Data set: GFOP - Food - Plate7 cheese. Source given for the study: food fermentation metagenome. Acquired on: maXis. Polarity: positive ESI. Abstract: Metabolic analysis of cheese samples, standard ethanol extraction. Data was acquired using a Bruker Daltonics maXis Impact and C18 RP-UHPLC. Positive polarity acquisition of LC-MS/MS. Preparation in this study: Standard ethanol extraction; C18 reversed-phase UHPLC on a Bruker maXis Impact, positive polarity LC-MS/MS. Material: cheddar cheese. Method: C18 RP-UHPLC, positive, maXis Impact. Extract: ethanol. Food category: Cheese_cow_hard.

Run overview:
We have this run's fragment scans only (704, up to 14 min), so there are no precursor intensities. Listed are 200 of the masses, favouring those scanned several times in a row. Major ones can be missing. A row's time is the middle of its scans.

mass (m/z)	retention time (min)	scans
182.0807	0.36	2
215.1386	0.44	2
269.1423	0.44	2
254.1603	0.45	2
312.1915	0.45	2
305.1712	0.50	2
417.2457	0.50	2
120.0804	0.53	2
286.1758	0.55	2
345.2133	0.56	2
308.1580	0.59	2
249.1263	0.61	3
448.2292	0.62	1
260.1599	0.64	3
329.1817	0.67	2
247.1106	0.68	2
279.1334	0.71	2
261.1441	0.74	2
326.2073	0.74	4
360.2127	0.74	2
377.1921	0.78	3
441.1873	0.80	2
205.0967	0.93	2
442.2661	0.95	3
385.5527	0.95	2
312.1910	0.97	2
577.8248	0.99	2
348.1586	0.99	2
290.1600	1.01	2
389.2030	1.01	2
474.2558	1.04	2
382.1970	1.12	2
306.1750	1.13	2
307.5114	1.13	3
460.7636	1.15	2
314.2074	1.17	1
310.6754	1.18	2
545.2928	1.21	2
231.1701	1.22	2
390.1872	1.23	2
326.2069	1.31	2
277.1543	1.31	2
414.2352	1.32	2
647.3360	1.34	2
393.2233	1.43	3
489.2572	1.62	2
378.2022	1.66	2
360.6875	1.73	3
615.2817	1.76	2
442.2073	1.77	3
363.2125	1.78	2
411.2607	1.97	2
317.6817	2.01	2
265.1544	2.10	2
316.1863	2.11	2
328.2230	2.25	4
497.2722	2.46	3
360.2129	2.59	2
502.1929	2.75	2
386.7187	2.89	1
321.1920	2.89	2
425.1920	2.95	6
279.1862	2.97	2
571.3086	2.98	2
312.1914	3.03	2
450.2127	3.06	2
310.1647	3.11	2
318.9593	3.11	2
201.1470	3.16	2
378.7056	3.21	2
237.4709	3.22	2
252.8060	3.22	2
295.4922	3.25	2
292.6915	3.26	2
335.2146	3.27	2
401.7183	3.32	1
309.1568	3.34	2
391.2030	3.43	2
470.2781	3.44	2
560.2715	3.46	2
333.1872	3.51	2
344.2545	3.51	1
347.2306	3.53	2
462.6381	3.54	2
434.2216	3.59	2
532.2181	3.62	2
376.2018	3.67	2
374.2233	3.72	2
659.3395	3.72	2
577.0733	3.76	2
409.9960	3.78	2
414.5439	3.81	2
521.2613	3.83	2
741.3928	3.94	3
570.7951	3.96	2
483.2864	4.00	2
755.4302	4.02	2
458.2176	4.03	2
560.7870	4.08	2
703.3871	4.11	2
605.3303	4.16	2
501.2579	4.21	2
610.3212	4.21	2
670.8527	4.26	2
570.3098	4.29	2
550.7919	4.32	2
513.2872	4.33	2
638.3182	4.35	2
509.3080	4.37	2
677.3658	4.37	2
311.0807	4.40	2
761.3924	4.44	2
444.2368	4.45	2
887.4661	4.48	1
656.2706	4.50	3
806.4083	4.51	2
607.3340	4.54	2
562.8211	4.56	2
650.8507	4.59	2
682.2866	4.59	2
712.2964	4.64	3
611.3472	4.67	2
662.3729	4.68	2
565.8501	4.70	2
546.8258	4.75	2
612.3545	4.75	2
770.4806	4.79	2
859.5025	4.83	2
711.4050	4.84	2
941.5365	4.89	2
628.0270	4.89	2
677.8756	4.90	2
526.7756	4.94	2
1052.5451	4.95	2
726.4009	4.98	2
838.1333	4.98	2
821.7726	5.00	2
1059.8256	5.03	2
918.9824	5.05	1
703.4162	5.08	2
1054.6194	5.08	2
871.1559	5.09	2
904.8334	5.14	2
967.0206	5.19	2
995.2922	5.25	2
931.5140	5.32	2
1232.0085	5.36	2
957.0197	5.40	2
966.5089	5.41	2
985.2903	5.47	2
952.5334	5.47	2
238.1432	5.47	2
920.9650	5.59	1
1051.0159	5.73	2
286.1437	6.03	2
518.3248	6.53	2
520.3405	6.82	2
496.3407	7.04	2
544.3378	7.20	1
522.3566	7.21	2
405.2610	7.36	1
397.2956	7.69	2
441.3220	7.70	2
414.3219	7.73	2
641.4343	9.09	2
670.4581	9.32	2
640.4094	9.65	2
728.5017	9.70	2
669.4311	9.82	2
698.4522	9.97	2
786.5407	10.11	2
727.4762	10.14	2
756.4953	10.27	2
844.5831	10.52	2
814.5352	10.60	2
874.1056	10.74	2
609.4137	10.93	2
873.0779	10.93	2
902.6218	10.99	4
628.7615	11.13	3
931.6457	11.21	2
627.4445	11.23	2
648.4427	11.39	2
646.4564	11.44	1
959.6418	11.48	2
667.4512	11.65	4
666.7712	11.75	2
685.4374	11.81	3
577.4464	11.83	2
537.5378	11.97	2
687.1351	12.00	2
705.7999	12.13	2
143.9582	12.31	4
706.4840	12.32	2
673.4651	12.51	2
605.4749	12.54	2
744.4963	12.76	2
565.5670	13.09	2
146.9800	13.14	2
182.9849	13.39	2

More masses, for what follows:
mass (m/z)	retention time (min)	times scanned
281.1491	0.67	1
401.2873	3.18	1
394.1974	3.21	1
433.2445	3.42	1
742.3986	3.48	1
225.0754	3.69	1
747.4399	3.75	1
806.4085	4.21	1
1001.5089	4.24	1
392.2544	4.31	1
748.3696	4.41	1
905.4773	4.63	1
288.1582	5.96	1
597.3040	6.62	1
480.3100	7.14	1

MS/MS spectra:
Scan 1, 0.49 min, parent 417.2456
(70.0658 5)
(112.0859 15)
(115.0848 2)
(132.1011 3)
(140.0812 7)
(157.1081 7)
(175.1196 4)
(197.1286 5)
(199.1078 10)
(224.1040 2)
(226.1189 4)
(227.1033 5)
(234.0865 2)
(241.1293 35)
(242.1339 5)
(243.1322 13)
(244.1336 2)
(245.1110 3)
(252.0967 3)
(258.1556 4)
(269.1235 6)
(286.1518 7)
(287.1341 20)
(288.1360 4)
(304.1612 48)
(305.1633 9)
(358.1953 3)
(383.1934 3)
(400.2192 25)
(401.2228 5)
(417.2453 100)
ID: [M+H]+ of C17H32N6O6; a weak lead is Arg-Glu-Ile, CCC(C)C(NC(=O)C(CCC(=O)O)NC(=O)C(N)CCCN=C(N)N)C(=O)O or something close to it. Class: Polypeptides.
Candidates for C17H32N6O6 [M+H]+, with the chance of each: Arg-Glu-Ile, CCC(C)C(NC(=O)C(CCC(=O)O)NC(=O)C(N)CCCN=C(N)N)C(=O)O (16%); Arg-Glu-Leu, CC(C)CC(NC(=O)C(CCC(=O)O)NC(=O)C(N)CCCN=C(N)N)C(=O)O (10%); other (74%)
Peaks: 417.2453 = C17H33N6O6+ precursor; 400.2192 = C17H30N5O6+ (NH3 lost); 358.1953 = C16H28N3O6+ (CH5N3 lost); 304.1612 = C11H22N5O5+; 287.1341 = C11H19N4O5+; 269.1235 = C11H17N4O4+; 258.1556 = C10H20N5O3+; 243.1322 = C11H19N2O4+; 241.1293 = C10H17N4O3+; 226.1189 = C10H16N3O3+; 199.1078 = C9H15N2O3+; 197.1286 = C10H17N2O2+; 157.1081 = C6H13N4O+; 140.0812 = C6H10N3O+; 132.1011 = C6H14NO2+; 112.0859 = C5H10N3+; 70.0658 = C4H8N+

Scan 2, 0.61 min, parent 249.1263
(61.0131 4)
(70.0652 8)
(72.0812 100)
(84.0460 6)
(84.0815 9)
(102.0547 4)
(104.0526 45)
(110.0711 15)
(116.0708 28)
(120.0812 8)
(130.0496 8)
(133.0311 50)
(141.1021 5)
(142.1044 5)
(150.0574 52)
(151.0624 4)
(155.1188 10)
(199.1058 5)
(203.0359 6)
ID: [M+H]+ of C10H20N2O3S; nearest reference CSCCC(NC(=O)C(N)C(C)C)C(=O)O, or a close isomer. Belongs to Carboxylic acids and derivatives.
Peaks: 150.0574 = C5H12NO2S+ (C5H9NO lost); 133.0311 = C5H9O2S+; 130.0496 = C5H8NO3+; 104.0526 = C4H10NS+; 102.0547 = C4H8NO2+; 84.0815 = C5H10N+; 72.0812 = C4H10N+; 70.0652 = C4H8N+

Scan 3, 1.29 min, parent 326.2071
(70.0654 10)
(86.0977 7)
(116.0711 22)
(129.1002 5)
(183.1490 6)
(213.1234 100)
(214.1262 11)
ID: [M+H]+ of C16H27N3O4; a weak lead is Ile-Pro-Pro, CCC(C)C(N)C(=O)N1CCCC1C(=O)N1CCCC1C(=O)O or something close to it. Class: Polypeptides.
Candidates for C16H27N3O4 [M+H]+, with the chance of each: Ile-Pro-Pro, CCC(C)C(N)C(=O)N1CCCC1C(=O)N1CCCC1C(=O)O (18%); Leu-Pro-Pro, CC(C)CC(N)C(=O)N1CCCC1C(=O)N1CCCC1C(=O)O (18%); other (64%)
Peaks: 213.1234 = C10H17N2O3+; 183.1490 = C10H19N2O+; 116.0711 = C5H10NO2+; 70.0654 = C4H8N+

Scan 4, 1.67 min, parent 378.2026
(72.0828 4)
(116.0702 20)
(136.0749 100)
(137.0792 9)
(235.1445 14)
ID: [M+H]+ of C19H27N3O5; probably Tyr-Val-Pro, CC(C)C(NC(=O)C(N)Cc1ccc(O)cc1)C(=O)N1CCCC1C(=O)O or a near isomer. Class: Carboxylic acids and derivatives.
Peaks: 235.1445 = C13H19N2O2+; 136.0749 = C8H10NO+; 116.0702 = C5H10NO2+

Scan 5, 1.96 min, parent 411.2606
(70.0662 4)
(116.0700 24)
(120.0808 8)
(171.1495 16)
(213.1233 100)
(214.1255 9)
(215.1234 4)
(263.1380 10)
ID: [M+H]+ of C20H34N4O5; probably CC(C)C(N)C(=O)NC(C(=O)N1CCCC1C(=O)N1CCCC1C(=O)O)C(C)C or a near isomer. Class: Polypeptides.
Peaks: 263.1380 = C14H19N2O3+; 213.1233 = C10H17N2O3+; 171.1495 = C9H19N2O+; 120.0808 = C8H10N+; 116.0700 = C5H10NO2+

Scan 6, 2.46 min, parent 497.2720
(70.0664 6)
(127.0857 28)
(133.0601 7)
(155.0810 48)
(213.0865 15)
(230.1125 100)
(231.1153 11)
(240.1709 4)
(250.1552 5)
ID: [M+H]+ of C22H36N6O7; a weak lead is CCC(C)C(NC(=O)C1CCCN1C(=O)CN)C(=O)N1CCCC1C(=O)NC(CC(N)=O)C(=O)O or something close to it. Class: Polypeptides.
Peaks: 250.1552 = C13H20N3O2+; 240.1709 = C12H22N3O2+; 230.1125 = C9H16N3O4+; 155.0810 = C7H11N2O2+; 133.0601 = C4H9N2O3+; 127.0857 = C6H11N2O+

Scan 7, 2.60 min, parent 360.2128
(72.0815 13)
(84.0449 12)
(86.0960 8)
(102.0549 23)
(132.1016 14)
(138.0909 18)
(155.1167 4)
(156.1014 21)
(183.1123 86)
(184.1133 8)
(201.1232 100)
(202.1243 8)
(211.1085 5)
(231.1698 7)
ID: [M+H]+ of C16H29N3O6; a weak lead is Glu-Val-Leu, CC(C)CC(NC(=O)C(NC(=O)C(N)CCC(=O)O)C(C)C)C(=O)O or something close to it.
Candidates for C16H29N3O6 [M+H]+, with the chance of each: Glu-Val-Leu, CC(C)CC(NC(=O)C(NC(=O)C(N)CCC(=O)O)C(C)C)C(=O)O (32%); Glu-Val-Ile, CCC(C)C(NC(=O)C(NC(=O)C(N)CCC(=O)O)C(C)C)C(=O)O (11%); other (57%)
Peaks: 231.1698 = C11H23N2O3+; 201.1232 = C9H17N2O3+; 183.1123 = C9H15N2O2+; 156.1014 = C8H14NO2+; 155.1167 = C8H15N2O+; 138.0909 = C8H12NO+; 132.1016 = C6H14NO2+; 102.0549 = C4H8NO2+; 86.0960 = C5H12N+; 84.0449 = C4H6NO+; 72.0815 = C4H10N+

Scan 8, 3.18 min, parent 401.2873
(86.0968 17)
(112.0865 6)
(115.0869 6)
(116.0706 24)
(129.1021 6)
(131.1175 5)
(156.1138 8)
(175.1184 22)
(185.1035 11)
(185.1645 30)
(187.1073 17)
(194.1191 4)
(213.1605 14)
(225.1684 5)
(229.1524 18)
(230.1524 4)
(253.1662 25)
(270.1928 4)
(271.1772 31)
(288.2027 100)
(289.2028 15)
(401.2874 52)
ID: [M+H]+ of C18H36N6O4; a weak lead is Ile-Arg-Leu, CCC(C)C(N)C(=O)NC(CCCN=C(N)N)C(=O)NC(CC(C)C)C(=O)O or something close to it. Class: Polypeptides.
Peaks: 401.2874 = C18H37N6O4+ precursor; 289.2028 = C16H25N4O+; 288.2027 = C12H26N5O3+; 253.1662 = C12H21N4O2+; 230.1524 = C15H20NO+; 187.1073 = C8H15N2O3+; 185.1645 = C10H21N2O+; 185.1035 = C7H13N4O2+; 175.1184 = C6H15N4O2+; 131.1175 = C6H15N2O+; 129.1021 = C6H13N2O+; 116.0706 = C5H10NO2+; 115.0869 = C5H11N2O+; 112.0865 = C5H10N3+; 86.0968 = C5H12N+

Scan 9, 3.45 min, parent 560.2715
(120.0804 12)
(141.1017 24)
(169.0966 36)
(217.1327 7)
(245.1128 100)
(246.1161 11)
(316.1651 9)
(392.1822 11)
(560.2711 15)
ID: [M+H]+ of C27H37N5O8; probably CC(N)C(=O)N1CCCC1C(=O)NC(Cc1ccccc1)C(=O)N1CCCC1C(=O)NC(CCC(=O)O)C(=O)O or a near isomer. Class: Polypeptides.
Peaks: 560.2711 = C27H38N5O8+ precursor; 316.1651 = C17H22N3O3+; 245.1128 = C10H17N2O5+; 217.1327 = C13H17N2O+; 169.0966 = C8H13N2O2+; 141.1017 = C7H13N2O+; 120.0804 = C8H10N+

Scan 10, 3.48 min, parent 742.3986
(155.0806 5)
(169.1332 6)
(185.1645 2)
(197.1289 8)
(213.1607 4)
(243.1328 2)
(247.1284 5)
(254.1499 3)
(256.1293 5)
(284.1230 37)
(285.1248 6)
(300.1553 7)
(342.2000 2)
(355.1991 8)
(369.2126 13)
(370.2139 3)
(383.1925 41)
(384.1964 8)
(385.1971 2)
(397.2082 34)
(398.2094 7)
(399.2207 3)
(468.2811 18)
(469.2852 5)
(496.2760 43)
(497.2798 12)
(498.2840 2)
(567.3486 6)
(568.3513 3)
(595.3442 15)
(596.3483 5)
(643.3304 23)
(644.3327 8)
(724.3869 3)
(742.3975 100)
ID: [M+H]+ of C33H55N7O12; a weak lead is CCC(C)C(NC(=O)C(CCC(=O)O)NC(=O)CNC(=O)C1CCCN1C(=O)C(N)C(C)C)C(=O)NC(C(=O)NC(CCC(=O)O)C(=O)O)C(C)C or something close to it.
Peaks: 742.3975 = C33H56N7O12+ precursor; 724.3869 = C33H54N7O11+ (H2O lost); 397.2082 = C18H29N4O6+; 383.1925 = C17H27N4O6+; 254.1499 = C12H20N3O3+; 243.1328 = C11H19N2O4+; 197.1289 = C10H17N2O2+; 185.1645 = C10H21N2O+; 169.1332 = C9H17N2O+; 155.0806 = C7H11N2O2+

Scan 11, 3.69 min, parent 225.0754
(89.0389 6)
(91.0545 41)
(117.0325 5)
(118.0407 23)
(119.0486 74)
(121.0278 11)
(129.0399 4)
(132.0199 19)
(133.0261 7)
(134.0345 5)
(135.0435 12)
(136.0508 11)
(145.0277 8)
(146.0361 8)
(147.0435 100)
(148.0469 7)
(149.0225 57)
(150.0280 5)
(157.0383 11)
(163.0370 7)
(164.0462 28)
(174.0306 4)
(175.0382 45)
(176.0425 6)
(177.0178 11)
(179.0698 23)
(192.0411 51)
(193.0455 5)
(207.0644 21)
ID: Level 2: Sinapic acid | C11H12O5 | [M+H]+ | COc1cc(C=CC(=O)O)cc(OC)c1O. (Cinnamic acids and derivatives).
Peaks: 207.0644 = C11H11O4+ (H2O lost); 192.0411 = C10H8O4+•; 179.0698 = C10H11O3+ (CH2O2 lost); 177.0178 = C9H5O4+; 175.0382 = C10H7O3+; 164.0462 = C9H8O3+•; 149.0225 = C8H5O3+ (C3H8O2 lost); 147.0435 = C9H7O2+ coumaroyl acylium; 145.0277 = C9H5O2+; 135.0435 = C8H7O2+ (C3H6O3 lost); 121.0278 = C7H5O2+; 119.0486 = C8H7O+; 118.0407 = C8H6O+•; 117.0325 = C8H5O+; 91.0545 = C7H7+ benzyl/tropylium; 89.0389 = C7H5+

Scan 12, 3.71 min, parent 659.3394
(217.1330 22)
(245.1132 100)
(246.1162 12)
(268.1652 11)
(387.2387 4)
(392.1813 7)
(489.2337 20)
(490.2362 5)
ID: [M+H]+ of C32H46N6O9; probably CC(NC(=O)C(N)C(C)C)C(=O)N1CCCC1C(=O)NC(Cc1ccccc1)C(=O)N1CCCC1C(=O)NC(CCC(=O)O)C(=O)O or a near isomer. Class: Carboxylic acids and derivatives.
Peaks: 489.2337 = C24H33N4O7+; 392.1813 = C19H26N3O6+; 268.1652 = C13H22N3O3+; 217.1330 = C13H17N2O+

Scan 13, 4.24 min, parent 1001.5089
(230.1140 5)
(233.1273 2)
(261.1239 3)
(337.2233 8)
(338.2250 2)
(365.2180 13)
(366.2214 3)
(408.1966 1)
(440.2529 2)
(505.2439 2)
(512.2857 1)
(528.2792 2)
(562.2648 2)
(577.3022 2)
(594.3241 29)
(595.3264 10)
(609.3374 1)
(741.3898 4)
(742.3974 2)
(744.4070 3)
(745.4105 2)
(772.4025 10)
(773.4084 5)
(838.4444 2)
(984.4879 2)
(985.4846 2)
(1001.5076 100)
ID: [M+H]+ of C50H68N10O12; a weak lead is CCC(C)C(NC(=O)C1CCCN1C(=O)CNC(=O)C1CCCN1C(=O)C(Cc1ccccc1)NC(=O)C1CCCN1C(=O)C(N)Cc1ccc(O)cc1)C(=O)N1CCCC1C(=O)NC(CC(N)=O)C(=O)O or something close to it. Class: Carboxylic acids and derivatives.
Candidates for C50H68N10O12 [M+H]+, with the chance of each: CCC(C)C(NC(=O)C1CCCN1C(=O)CNC(=O)C1CCCN1C(=O)C(Cc1ccccc1)NC(=O)C1CCCN1C(=O)C(N)Cc1ccc(O)cc1)C(=O)N1CCCC1C(=O)NC(CC(N)=O)C(=O)O (26%); other (74%)
Peaks: 1001.5076 = C50H69N10O12+ precursor; 337.2233 = C17H29N4O3+; 261.1239 = C14H17N2O3+; 233.1273 = C13H17N2O2+

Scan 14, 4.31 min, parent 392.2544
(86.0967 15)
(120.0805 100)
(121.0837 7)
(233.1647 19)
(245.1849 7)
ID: [M+H]+ of C21H33N3O4; a weak lead is Phe-Leu-Ile, CCC(C)C(NC(=O)C(CC(C)C)NC(=O)C(N)Cc1ccccc1)C(=O)O or something close to it. Class: Polypeptides.
Peaks: 245.1849 = C12H25N2O3+; 233.1647 = C14H21N2O+; 120.0805 = C8H10N+; 86.0967 = C5H12N+

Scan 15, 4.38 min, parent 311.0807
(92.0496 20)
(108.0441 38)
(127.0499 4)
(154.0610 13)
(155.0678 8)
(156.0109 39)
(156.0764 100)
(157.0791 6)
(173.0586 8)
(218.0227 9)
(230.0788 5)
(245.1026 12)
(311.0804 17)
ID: Likely Sulfadimethoxine, COc1cc(NS(=O)(=O)c2ccc(N)cc2)nc(OC)n1 (C12H14N4O4S, [M+H]+). Class: Benzene and substituted derivatives.
Candidates for C12H14N4O4S [M+H]+, with the chance of each: Sulfadimethoxine, COc1cc(NS(=O)(=O)c2ccc(N)cc2)nc(OC)n1 (79%); sulphamoprine, COc1cc(OC)nc(NS(=O)(=O)c2ccc(N)cc2)n1 (9%); Sulfadoxine, COc1ncnc(NS(=O)(=O)c2ccc(N)cc2)c1OC (5%); other (7%)
Peaks: 311.0804 = C12H15N4O4S+ precursor; 245.1026 = C12H13N4O2+ (H2O2S lost); 218.0227 = C6H8N3O4S+ (*S(=O)(=O)Nc1cc(OC)nc(OC)n1); 156.0764 = C6H10N3O2+ (*Nc1cc(OC)nc(OC)n1); 156.0109 = C6H6NO2S+ (*S(=O)(=O)c1ccc(N)cc1); 154.0610 = C6H8N3O2+ (*Nc1cc(OC)nc(OC)n1); 127.0499 = C5H7N2O2+; 108.0441 = C6H6NO+; 92.0496 = C6H6N+ (*c1ccc(N)cc1)

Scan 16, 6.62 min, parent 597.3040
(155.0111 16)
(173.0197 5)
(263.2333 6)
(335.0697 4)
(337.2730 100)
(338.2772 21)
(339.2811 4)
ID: Tentatively the lipid LPI 18:2 (C27H49O12P, [M+H]+).
Peaks: 337.2730 = C21H37O3+; 173.0197 = C3H10O6P+

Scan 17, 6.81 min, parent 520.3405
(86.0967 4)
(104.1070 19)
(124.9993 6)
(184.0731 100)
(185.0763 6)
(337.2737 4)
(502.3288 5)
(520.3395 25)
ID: Lipid: LPC 18:2 (C26H50NO7P, [M+H]+).
Peaks: 520.3395 = C26H51NO7P+ precursor; 502.3288 = C26H49NO6P+ (H2O lost); 337.2737 = C21H37O3+; 184.0731 = C5H15NO4P+; 124.9993 = C2H6O4P+; 104.1070 = C5H14NO+; 86.0967 = C5H12N+

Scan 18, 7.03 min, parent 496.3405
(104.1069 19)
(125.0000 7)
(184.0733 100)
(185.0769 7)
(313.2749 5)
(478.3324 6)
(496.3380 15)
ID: lysophosphatidylcholine; LPC 16:0; C24H50NO7P; [M+H]+. Branching and the place of the chain on the backbone are not determined.
Peaks: 496.3380 = C24H51NO7P+ precursor; 184.0733 = C5H15NO4P+; 125.0000 = C2H6O4P+; 104.1069 = C5H14NO+

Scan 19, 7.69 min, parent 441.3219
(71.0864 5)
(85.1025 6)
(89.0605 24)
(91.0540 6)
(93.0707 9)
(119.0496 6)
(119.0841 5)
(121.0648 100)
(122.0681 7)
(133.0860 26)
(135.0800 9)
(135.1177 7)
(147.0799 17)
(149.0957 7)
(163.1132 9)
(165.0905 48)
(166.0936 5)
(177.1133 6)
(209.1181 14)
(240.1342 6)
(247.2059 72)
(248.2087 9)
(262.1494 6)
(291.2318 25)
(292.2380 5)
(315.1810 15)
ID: [M+H]+ of C25H44O6; a weak lead is CCCCCCCCCc1ccc(OCCOCCOCCOCCOCCO)cc1 or something close to it. Class: Phenol ethers.
Candidates for C25H44O6 [M+H]+, with the chance of each: CCCCCCCCCc1ccc(OCCOCCOCCOCCOCCO)cc1 (21%); CCCCCCC(C)(C)c1ccc(OCCOCCOCCOCCOCCO)cc1 (9%); CCC(C)CCC(CC)c1ccc(OCCOCCOCCOCCOCCO)cc1 (4%); other (66%)
Peaks: 315.1810 = C16H27O6+; 291.2318 = C19H31O2+; 247.2059 = C17H27O+; 165.0905 = C10H13O2+; 149.0957 = C10H13O+; 147.0799 = C10H11O+; 135.0800 = C9H11O+; 121.0648 = C8H9O+; 119.0496 = C8H7O+; 91.0540 = C7H7+

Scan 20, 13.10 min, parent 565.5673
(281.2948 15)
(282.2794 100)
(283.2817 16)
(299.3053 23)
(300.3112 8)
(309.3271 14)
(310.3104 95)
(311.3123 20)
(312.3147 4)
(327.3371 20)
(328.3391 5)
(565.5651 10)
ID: [M+H]+ of C36H72N2O2; a weak lead is N-[2-(hexadecanoylamino)ethyl]octadecanamide, CCCCCCCCCCCCCCCCCC(=O)NCCNC(=O)CCCCCCCCCCCCCCC or something close to it. Class: Fatty Acyls.
Peaks: 565.5651 = C36H73N2O2+ precursor; 327.3371 = C20H43N2O+; 310.3104 = C20H40NO+; 309.3271 = C20H41N2+; 299.3053 = C18H39N2O+; 282.2794 = C18H36NO+; 281.2948 = C18H37N2+

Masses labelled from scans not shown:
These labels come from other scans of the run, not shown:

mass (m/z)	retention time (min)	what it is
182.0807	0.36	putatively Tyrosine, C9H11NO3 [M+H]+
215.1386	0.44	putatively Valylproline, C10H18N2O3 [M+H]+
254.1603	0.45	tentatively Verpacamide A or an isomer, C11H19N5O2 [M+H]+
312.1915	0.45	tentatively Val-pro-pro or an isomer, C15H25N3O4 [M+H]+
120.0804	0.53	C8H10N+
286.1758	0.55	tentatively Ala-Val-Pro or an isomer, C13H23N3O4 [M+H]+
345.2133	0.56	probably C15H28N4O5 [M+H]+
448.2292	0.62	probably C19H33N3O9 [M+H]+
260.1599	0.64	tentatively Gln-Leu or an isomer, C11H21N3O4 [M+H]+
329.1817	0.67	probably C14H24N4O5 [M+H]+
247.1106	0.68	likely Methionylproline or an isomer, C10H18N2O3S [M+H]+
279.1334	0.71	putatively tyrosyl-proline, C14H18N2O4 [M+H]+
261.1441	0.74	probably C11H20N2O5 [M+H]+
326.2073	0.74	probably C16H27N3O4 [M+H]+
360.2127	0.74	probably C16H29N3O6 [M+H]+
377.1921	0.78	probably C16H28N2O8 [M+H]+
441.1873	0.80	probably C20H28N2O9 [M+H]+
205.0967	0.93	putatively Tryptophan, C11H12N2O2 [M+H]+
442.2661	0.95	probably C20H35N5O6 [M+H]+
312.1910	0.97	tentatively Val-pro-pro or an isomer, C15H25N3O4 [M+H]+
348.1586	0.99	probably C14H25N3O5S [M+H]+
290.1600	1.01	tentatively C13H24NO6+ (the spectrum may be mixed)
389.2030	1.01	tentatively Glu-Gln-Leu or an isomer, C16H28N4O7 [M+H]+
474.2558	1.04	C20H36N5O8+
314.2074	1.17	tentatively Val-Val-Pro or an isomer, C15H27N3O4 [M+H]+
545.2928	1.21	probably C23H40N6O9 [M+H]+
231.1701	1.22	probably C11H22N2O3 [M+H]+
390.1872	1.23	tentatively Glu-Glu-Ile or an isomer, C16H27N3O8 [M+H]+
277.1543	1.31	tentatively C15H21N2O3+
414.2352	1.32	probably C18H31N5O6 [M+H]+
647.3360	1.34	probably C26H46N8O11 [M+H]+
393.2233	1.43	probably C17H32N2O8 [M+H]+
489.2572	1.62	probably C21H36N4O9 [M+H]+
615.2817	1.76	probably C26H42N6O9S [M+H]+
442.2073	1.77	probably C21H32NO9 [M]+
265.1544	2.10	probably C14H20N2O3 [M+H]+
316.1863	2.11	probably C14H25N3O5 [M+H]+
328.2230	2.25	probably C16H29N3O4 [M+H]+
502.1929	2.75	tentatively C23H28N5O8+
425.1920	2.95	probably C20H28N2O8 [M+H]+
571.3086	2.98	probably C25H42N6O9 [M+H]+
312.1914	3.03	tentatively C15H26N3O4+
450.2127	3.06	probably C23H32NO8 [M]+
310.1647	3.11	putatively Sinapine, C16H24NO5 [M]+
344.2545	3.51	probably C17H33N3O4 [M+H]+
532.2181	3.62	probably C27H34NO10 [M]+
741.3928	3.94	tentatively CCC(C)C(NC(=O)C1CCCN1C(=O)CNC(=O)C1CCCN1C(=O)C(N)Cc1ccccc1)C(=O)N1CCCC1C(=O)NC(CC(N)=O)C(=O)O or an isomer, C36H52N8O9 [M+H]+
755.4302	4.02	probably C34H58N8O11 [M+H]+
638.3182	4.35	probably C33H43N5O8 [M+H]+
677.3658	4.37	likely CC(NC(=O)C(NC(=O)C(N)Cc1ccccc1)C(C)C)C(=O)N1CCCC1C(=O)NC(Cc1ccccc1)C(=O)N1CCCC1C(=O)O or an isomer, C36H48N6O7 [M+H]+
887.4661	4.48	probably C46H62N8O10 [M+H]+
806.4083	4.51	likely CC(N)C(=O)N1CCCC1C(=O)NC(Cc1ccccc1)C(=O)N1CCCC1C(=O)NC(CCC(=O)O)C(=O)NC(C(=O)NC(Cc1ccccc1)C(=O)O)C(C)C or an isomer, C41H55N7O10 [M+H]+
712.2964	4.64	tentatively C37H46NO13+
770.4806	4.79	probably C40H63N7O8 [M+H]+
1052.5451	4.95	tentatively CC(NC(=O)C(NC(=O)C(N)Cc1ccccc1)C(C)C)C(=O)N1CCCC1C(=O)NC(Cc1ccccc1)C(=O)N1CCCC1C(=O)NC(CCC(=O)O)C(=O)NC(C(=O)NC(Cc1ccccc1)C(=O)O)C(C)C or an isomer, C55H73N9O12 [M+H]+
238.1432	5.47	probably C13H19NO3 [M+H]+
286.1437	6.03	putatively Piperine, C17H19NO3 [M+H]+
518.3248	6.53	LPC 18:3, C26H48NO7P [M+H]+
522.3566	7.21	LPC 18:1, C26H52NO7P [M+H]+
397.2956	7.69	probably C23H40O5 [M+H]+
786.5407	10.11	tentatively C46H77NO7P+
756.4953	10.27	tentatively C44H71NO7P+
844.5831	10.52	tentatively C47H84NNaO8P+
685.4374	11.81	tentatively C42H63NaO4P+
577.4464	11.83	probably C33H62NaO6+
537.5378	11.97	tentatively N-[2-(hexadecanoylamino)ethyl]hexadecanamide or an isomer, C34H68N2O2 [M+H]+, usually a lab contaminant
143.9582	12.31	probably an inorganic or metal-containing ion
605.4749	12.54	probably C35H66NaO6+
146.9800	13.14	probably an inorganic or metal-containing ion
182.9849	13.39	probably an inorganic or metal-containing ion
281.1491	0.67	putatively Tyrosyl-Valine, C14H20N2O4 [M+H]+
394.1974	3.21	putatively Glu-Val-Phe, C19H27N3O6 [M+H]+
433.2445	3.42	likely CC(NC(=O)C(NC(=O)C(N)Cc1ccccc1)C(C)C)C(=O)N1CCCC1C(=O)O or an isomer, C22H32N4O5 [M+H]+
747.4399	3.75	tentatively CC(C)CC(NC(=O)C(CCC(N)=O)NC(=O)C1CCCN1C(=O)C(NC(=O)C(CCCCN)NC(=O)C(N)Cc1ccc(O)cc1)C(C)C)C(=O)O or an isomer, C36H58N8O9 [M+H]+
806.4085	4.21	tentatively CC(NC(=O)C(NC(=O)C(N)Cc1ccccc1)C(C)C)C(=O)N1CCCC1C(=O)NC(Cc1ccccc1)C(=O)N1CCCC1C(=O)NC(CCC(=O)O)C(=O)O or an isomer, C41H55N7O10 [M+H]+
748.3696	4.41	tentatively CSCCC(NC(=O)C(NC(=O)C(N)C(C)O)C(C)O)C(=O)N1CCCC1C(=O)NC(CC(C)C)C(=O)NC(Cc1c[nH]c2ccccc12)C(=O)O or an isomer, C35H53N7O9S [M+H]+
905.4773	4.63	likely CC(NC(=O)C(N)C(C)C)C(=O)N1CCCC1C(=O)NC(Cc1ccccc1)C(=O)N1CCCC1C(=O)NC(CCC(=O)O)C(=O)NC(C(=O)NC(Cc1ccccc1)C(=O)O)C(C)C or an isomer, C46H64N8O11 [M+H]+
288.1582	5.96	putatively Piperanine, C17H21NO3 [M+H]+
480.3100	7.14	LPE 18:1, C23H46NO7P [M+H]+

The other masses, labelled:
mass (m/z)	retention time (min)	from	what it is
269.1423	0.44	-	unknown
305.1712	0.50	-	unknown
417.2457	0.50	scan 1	tentatively Arg-Glu-Ile or an isomer, C17H32N6O6 [M+H]+
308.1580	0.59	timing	probably [M+Na]+ of the molecule that gives 286.1758 (tentatively Ala-Val-Pro or an isomer)
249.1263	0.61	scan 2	tentatively CSCCC(NC(=O)C(N)C(C)C)C(=O)O or an isomer, C10H20N2O3S [M+H]+
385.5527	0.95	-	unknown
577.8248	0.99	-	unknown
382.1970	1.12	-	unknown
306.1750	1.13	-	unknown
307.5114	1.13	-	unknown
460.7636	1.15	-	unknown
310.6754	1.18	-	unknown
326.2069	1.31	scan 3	tentatively Ile-Pro-Pro or an isomer, C16H27N3O4 [M+H]+
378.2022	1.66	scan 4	likely Tyr-Val-Pro or an isomer, C19H27N3O5 [M+H]+
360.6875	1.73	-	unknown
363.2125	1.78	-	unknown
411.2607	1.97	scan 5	likely CC(C)C(N)C(=O)NC(C(=O)N1CCCC1C(=O)N1CCCC1C(=O)O)C(C)C or an isomer, C20H34N4O5 [M+H]+
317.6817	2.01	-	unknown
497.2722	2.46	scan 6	tentatively CCC(C)C(NC(=O)C1CCCN1C(=O)CN)C(=O)N1CCCC1C(=O)NC(CC(N)=O)C(=O)O or an isomer, C22H36N6O7 [M+H]+
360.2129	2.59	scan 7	tentatively Glu-Val-Leu or an isomer, C16H29N3O6 [M+H]+
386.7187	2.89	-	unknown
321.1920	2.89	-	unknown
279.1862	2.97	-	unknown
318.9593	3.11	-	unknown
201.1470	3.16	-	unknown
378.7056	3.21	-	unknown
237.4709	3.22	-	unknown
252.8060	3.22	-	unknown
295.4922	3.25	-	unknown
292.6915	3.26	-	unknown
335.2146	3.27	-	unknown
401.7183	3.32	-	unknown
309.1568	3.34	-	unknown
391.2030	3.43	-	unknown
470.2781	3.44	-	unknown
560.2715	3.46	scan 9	likely CC(N)C(=O)N1CCCC1C(=O)NC(Cc1ccccc1)C(=O)N1CCCC1C(=O)NC(CCC(=O)O)C(=O)O or an isomer, C27H37N5O8 [M+H]+
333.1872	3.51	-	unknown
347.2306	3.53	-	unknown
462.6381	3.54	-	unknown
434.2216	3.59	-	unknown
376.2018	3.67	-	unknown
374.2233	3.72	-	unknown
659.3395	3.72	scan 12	likely CC(NC(=O)C(N)C(C)C)C(=O)N1CCCC1C(=O)NC(Cc1ccccc1)C(=O)N1CCCC1C(=O)NC(CCC(=O)O)C(=O)O or an isomer, C32H46N6O9 [M+H]+
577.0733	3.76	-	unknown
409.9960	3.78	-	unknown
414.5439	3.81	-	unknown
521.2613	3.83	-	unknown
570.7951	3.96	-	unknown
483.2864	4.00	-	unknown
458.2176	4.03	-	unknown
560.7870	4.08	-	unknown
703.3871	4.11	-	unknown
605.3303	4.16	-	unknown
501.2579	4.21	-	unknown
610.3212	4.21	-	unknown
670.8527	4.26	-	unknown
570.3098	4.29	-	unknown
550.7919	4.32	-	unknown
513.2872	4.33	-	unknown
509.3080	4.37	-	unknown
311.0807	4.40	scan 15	likely Sulfadimethoxine, C12H14N4O4S [M+H]+, often an added standard
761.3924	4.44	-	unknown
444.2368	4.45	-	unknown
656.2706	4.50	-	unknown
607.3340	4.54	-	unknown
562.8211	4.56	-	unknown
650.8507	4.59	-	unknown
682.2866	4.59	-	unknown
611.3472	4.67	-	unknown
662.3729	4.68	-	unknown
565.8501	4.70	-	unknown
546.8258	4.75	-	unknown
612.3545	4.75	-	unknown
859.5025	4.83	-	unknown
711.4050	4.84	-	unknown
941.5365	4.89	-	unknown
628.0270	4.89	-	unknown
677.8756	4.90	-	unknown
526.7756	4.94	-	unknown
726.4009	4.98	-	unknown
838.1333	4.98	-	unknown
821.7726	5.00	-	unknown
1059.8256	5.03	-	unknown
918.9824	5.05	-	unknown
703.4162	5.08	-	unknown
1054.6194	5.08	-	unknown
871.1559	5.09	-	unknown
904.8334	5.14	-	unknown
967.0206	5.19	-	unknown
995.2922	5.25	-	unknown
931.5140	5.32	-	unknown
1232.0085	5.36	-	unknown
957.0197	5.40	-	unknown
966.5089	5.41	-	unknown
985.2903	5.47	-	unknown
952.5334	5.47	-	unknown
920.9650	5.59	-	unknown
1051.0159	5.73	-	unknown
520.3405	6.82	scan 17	LPC 18:2, C26H50NO7P [M+H]+
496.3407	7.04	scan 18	LPC 16:0, C24H50NO7P [M+H]+
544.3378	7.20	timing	probably [M+Na]+ of the molecule that gives 522.3566 (LPC 18:1)
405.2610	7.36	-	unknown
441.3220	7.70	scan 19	tentatively CCCCCCCCCc1ccc(OCCOCCOCCOCCOCCO)cc1 or an isomer, C25H44O6 [M+H]+, usually a lab contaminant
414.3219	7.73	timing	probably [M+NH4]+ of the molecule that gives 397.2956 (C23H40O5)
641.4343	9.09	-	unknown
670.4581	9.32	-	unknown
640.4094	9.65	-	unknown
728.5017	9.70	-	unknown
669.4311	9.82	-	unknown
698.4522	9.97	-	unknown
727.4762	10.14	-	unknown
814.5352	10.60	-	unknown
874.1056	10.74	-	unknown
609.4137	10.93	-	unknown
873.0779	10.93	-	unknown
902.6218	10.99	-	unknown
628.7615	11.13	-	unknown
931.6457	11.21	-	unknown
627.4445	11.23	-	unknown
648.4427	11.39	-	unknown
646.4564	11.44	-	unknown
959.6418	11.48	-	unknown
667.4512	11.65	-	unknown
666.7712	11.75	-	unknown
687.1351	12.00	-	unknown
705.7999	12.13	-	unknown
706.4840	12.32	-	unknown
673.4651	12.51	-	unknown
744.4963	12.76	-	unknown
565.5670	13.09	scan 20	tentatively N-[2-(hexadecanoylamino)ethyl]octadecanamide or an isomer, C36H72N2O2 [M+H]+, usually a lab contaminant
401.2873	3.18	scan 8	tentatively Ile-Arg-Leu or an isomer, C18H36N6O4 [M+H]+
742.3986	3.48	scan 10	tentatively CCC(C)C(NC(=O)C(CCC(=O)O)NC(=O)CNC(=O)C1CCCN1C(=O)C(N)C(C)C)C(=O)NC(C(=O)NC(CCC(=O)O)C(=O)O)C(C)C or an isomer, C33H55N7O12 [M+H]+
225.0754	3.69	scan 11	putatively Sinapic acid, C11H12O5 [M+H]+
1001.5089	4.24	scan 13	tentatively CCC(C)C(NC(=O)C1CCCN1C(=O)CNC(=O)C1CCCN1C(=O)C(Cc1ccccc1)NC(=O)C1CCCN1C(=O)C(N)Cc1ccc(O)cc1)C(=O)N1CCCC1C(=O)NC(CC(N)=O)C(=O)O or an isomer, C50H68N10O12 [M+H]+
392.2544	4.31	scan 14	tentatively Phe-Leu-Ile or an isomer, C21H33N3O4 [M+H]+
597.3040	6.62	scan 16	tentatively LPI 18:2, C27H49O12P [M+H]+

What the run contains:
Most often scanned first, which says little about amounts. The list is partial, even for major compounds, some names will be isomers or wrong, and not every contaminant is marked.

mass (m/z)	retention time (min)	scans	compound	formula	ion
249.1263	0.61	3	tentatively CSCCC(NC(=O)C(N)C(C)C)C(=O)O or an isomer	C10H20N2O3S	[M+H]+
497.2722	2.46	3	tentatively CCC(C)C(NC(=O)C1CCCN1C(=O)CN)C(=O)N1CCCC1C(=O)NC(CC(N)=O)C(=O)O or an isomer	C22H36N6O7	[M+H]+
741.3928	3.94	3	tentatively CCC(C)C(NC(=O)C1CCCN1C(=O)CNC(=O)C1CCCN1C(=O)C(N)Cc1ccccc1)C(=O)N1CCCC1C(=O)NC(CC(N)=O)C(=O)O or an isomer	C36H52N8O9	[M+H]+
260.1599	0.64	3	tentatively Gln-Leu or an isomer	C11H21N3O4	[M+H]+
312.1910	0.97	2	tentatively Val-pro-pro or an isomer	C15H25N3O4	[M+H]+
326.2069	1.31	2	tentatively Ile-Pro-Pro or an isomer	C16H27N3O4	[M+H]+
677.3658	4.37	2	likely CC(NC(=O)C(NC(=O)C(N)Cc1ccccc1)C(C)C)C(=O)N1CCCC1C(=O)NC(Cc1ccccc1)C(=O)N1CCCC1C(=O)O or an isomer	C36H48N6O7	[M+H]+
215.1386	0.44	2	putatively Valylproline	C10H18N2O3	[M+H]+
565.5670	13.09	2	tentatively N-[2-(hexadecanoylamino)ethyl]octadecanamide or an isomer, usually a lab contaminant	C36H72N2O2	[M+H]+
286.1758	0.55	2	tentatively Ala-Val-Pro or an isomer	C13H23N3O4	[M+H]+
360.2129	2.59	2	tentatively Glu-Val-Leu or an isomer	C16H29N3O6	[M+H]+
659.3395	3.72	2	likely CC(NC(=O)C(N)C(C)C)C(=O)N1CCCC1C(=O)NC(Cc1ccccc1)C(=O)N1CCCC1C(=O)NC(CCC(=O)O)C(=O)O or an isomer	C32H46N6O9	[M+H]+
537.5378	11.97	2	tentatively N-[2-(hexadecanoylamino)ethyl]hexadecanamide or an isomer, usually a lab contaminant	C34H68N2O2	[M+H]+
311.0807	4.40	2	likely Sulfadimethoxine, often an added standard	C12H14N4O4S	[M+H]+
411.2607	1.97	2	likely CC(C)C(N)C(=O)NC(C(=O)N1CCCC1C(=O)N1CCCC1C(=O)O)C(C)C or an isomer	C20H34N4O5	[M+H]+
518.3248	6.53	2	LPC 18:3	C26H48NO7P	[M+H]+
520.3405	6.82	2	LPC 18:2	C26H50NO7P	[M+H]+
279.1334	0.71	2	putatively tyrosyl-proline	C14H18N2O4	[M+H]+
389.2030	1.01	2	tentatively Glu-Gln-Leu or an isomer	C16H28N4O7	[M+H]+
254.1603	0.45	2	tentatively Verpacamide A or an isomer	C11H19N5O2	[M+H]+
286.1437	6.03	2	putatively Piperine	C17H19NO3	[M+H]+
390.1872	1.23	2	tentatively Glu-Glu-Ile or an isomer	C16H27N3O8	[M+H]+
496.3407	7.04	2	LPC 16:0	C24H50NO7P	[M+H]+
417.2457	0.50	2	tentatively Arg-Glu-Ile or an isomer	C17H32N6O6	[M+H]+
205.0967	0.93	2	putatively Tryptophan	C11H12N2O2	[M+H]+
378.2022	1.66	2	likely Tyr-Val-Pro or an isomer	C19H27N3O5	[M+H]+
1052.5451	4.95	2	tentatively CC(NC(=O)C(NC(=O)C(N)Cc1ccccc1)C(C)C)C(=O)N1CCCC1C(=O)NC(Cc1ccccc1)C(=O)N1CCCC1C(=O)NC(CCC(=O)O)C(=O)NC(C(=O)NC(Cc1ccccc1)C(=O)O)C(C)C or an isomer	C55H73N9O12	[M+H]+
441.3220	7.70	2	tentatively CCCCCCCCCc1ccc(OCCOCCOCCOCCOCCO)cc1 or an isomer, usually a lab contaminant	C25H44O6	[M+H]+
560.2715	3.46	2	likely CC(N)C(=O)N1CCCC1C(=O)NC(Cc1ccccc1)C(=O)N1CCCC1C(=O)NC(CCC(=O)O)C(=O)O or an isomer	C27H37N5O8	[M+H]+
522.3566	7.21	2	LPC 18:1	C26H52NO7P	[M+H]+
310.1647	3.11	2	putatively Sinapine	C16H24NO5	[M]+
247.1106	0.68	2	likely Methionylproline or an isomer	C10H18N2O3S	[M+H]+
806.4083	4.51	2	likely CC(N)C(=O)N1CCCC1C(=O)NC(Cc1ccccc1)C(=O)N1CCCC1C(=O)NC(CCC(=O)O)C(=O)NC(C(=O)NC(Cc1ccccc1)C(=O)O)C(C)C or an isomer	C41H55N7O10	[M+H]+
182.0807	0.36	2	putatively Tyrosine	C9H11NO3	[M+H]+
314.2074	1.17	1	tentatively Val-Val-Pro or an isomer	C15H27N3O4	[M+H]+
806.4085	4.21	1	tentatively CC(NC(=O)C(NC(=O)C(N)Cc1ccccc1)C(C)C)C(=O)N1CCCC1C(=O)NC(Cc1ccccc1)C(=O)N1CCCC1C(=O)NC(CCC(=O)O)C(=O)O or an isomer	C41H55N7O10	[M+H]+
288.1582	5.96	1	putatively Piperanine	C17H21NO3	[M+H]+
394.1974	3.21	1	putatively Glu-Val-Phe	C19H27N3O6	[M+H]+
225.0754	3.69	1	putatively Sinapic acid	C11H12O5	[M+H]+
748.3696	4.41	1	tentatively CSCCC(NC(=O)C(NC(=O)C(N)C(C)O)C(C)O)C(=O)N1CCCC1C(=O)NC(CC(C)C)C(=O)NC(Cc1c[nH]c2ccccc12)C(=O)O or an isomer	C35H53N7O9S	[M+H]+
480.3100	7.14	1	LPE 18:1	C23H46NO7P	[M+H]+
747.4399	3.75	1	tentatively CC(C)CC(NC(=O)C(CCC(N)=O)NC(=O)C1CCCN1C(=O)C(NC(=O)C(CCCCN)NC(=O)C(N)Cc1ccc(O)cc1)C(C)C)C(=O)O or an isomer	C36H58N8O9	[M+H]+
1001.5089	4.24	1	tentatively CCC(C)C(NC(=O)C1CCCN1C(=O)CNC(=O)C1CCCN1C(=O)C(Cc1ccccc1)NC(=O)C1CCCN1C(=O)C(N)Cc1ccc(O)cc1)C(=O)N1CCCC1C(=O)NC(CC(N)=O)C(=O)O or an isomer	C50H68N10O12	[M+H]+
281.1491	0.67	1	putatively Tyrosyl-Valine	C14H20N2O4	[M+H]+
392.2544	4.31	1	tentatively Phe-Leu-Ile or an isomer	C21H33N3O4	[M+H]+
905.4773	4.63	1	likely CC(NC(=O)C(N)C(C)C)C(=O)N1CCCC1C(=O)NC(Cc1ccccc1)C(=O)N1CCCC1C(=O)NC(CCC(=O)O)C(=O)NC(C(=O)NC(Cc1ccccc1)C(=O)O)C(C)C or an isomer	C46H64N8O11	[M+H]+
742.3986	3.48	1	tentatively CCC(C)C(NC(=O)C(CCC(=O)O)NC(=O)CNC(=O)C1CCCN1C(=O)C(N)C(C)C)C(=O)NC(C(=O)NC(CCC(=O)O)C(=O)O)C(C)C or an isomer	C33H55N7O12	[M+H]+
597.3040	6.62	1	tentatively LPI 18:2	C27H49O12P	[M+H]+
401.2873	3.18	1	tentatively Ile-Arg-Leu or an isomer	C18H36N6O4	[M+H]+
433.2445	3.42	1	likely CC(NC(=O)C(NC(=O)C(N)Cc1ccccc1)C(C)C)C(=O)N1CCCC1C(=O)O or an isomer	C22H32N4O5	[M+H]+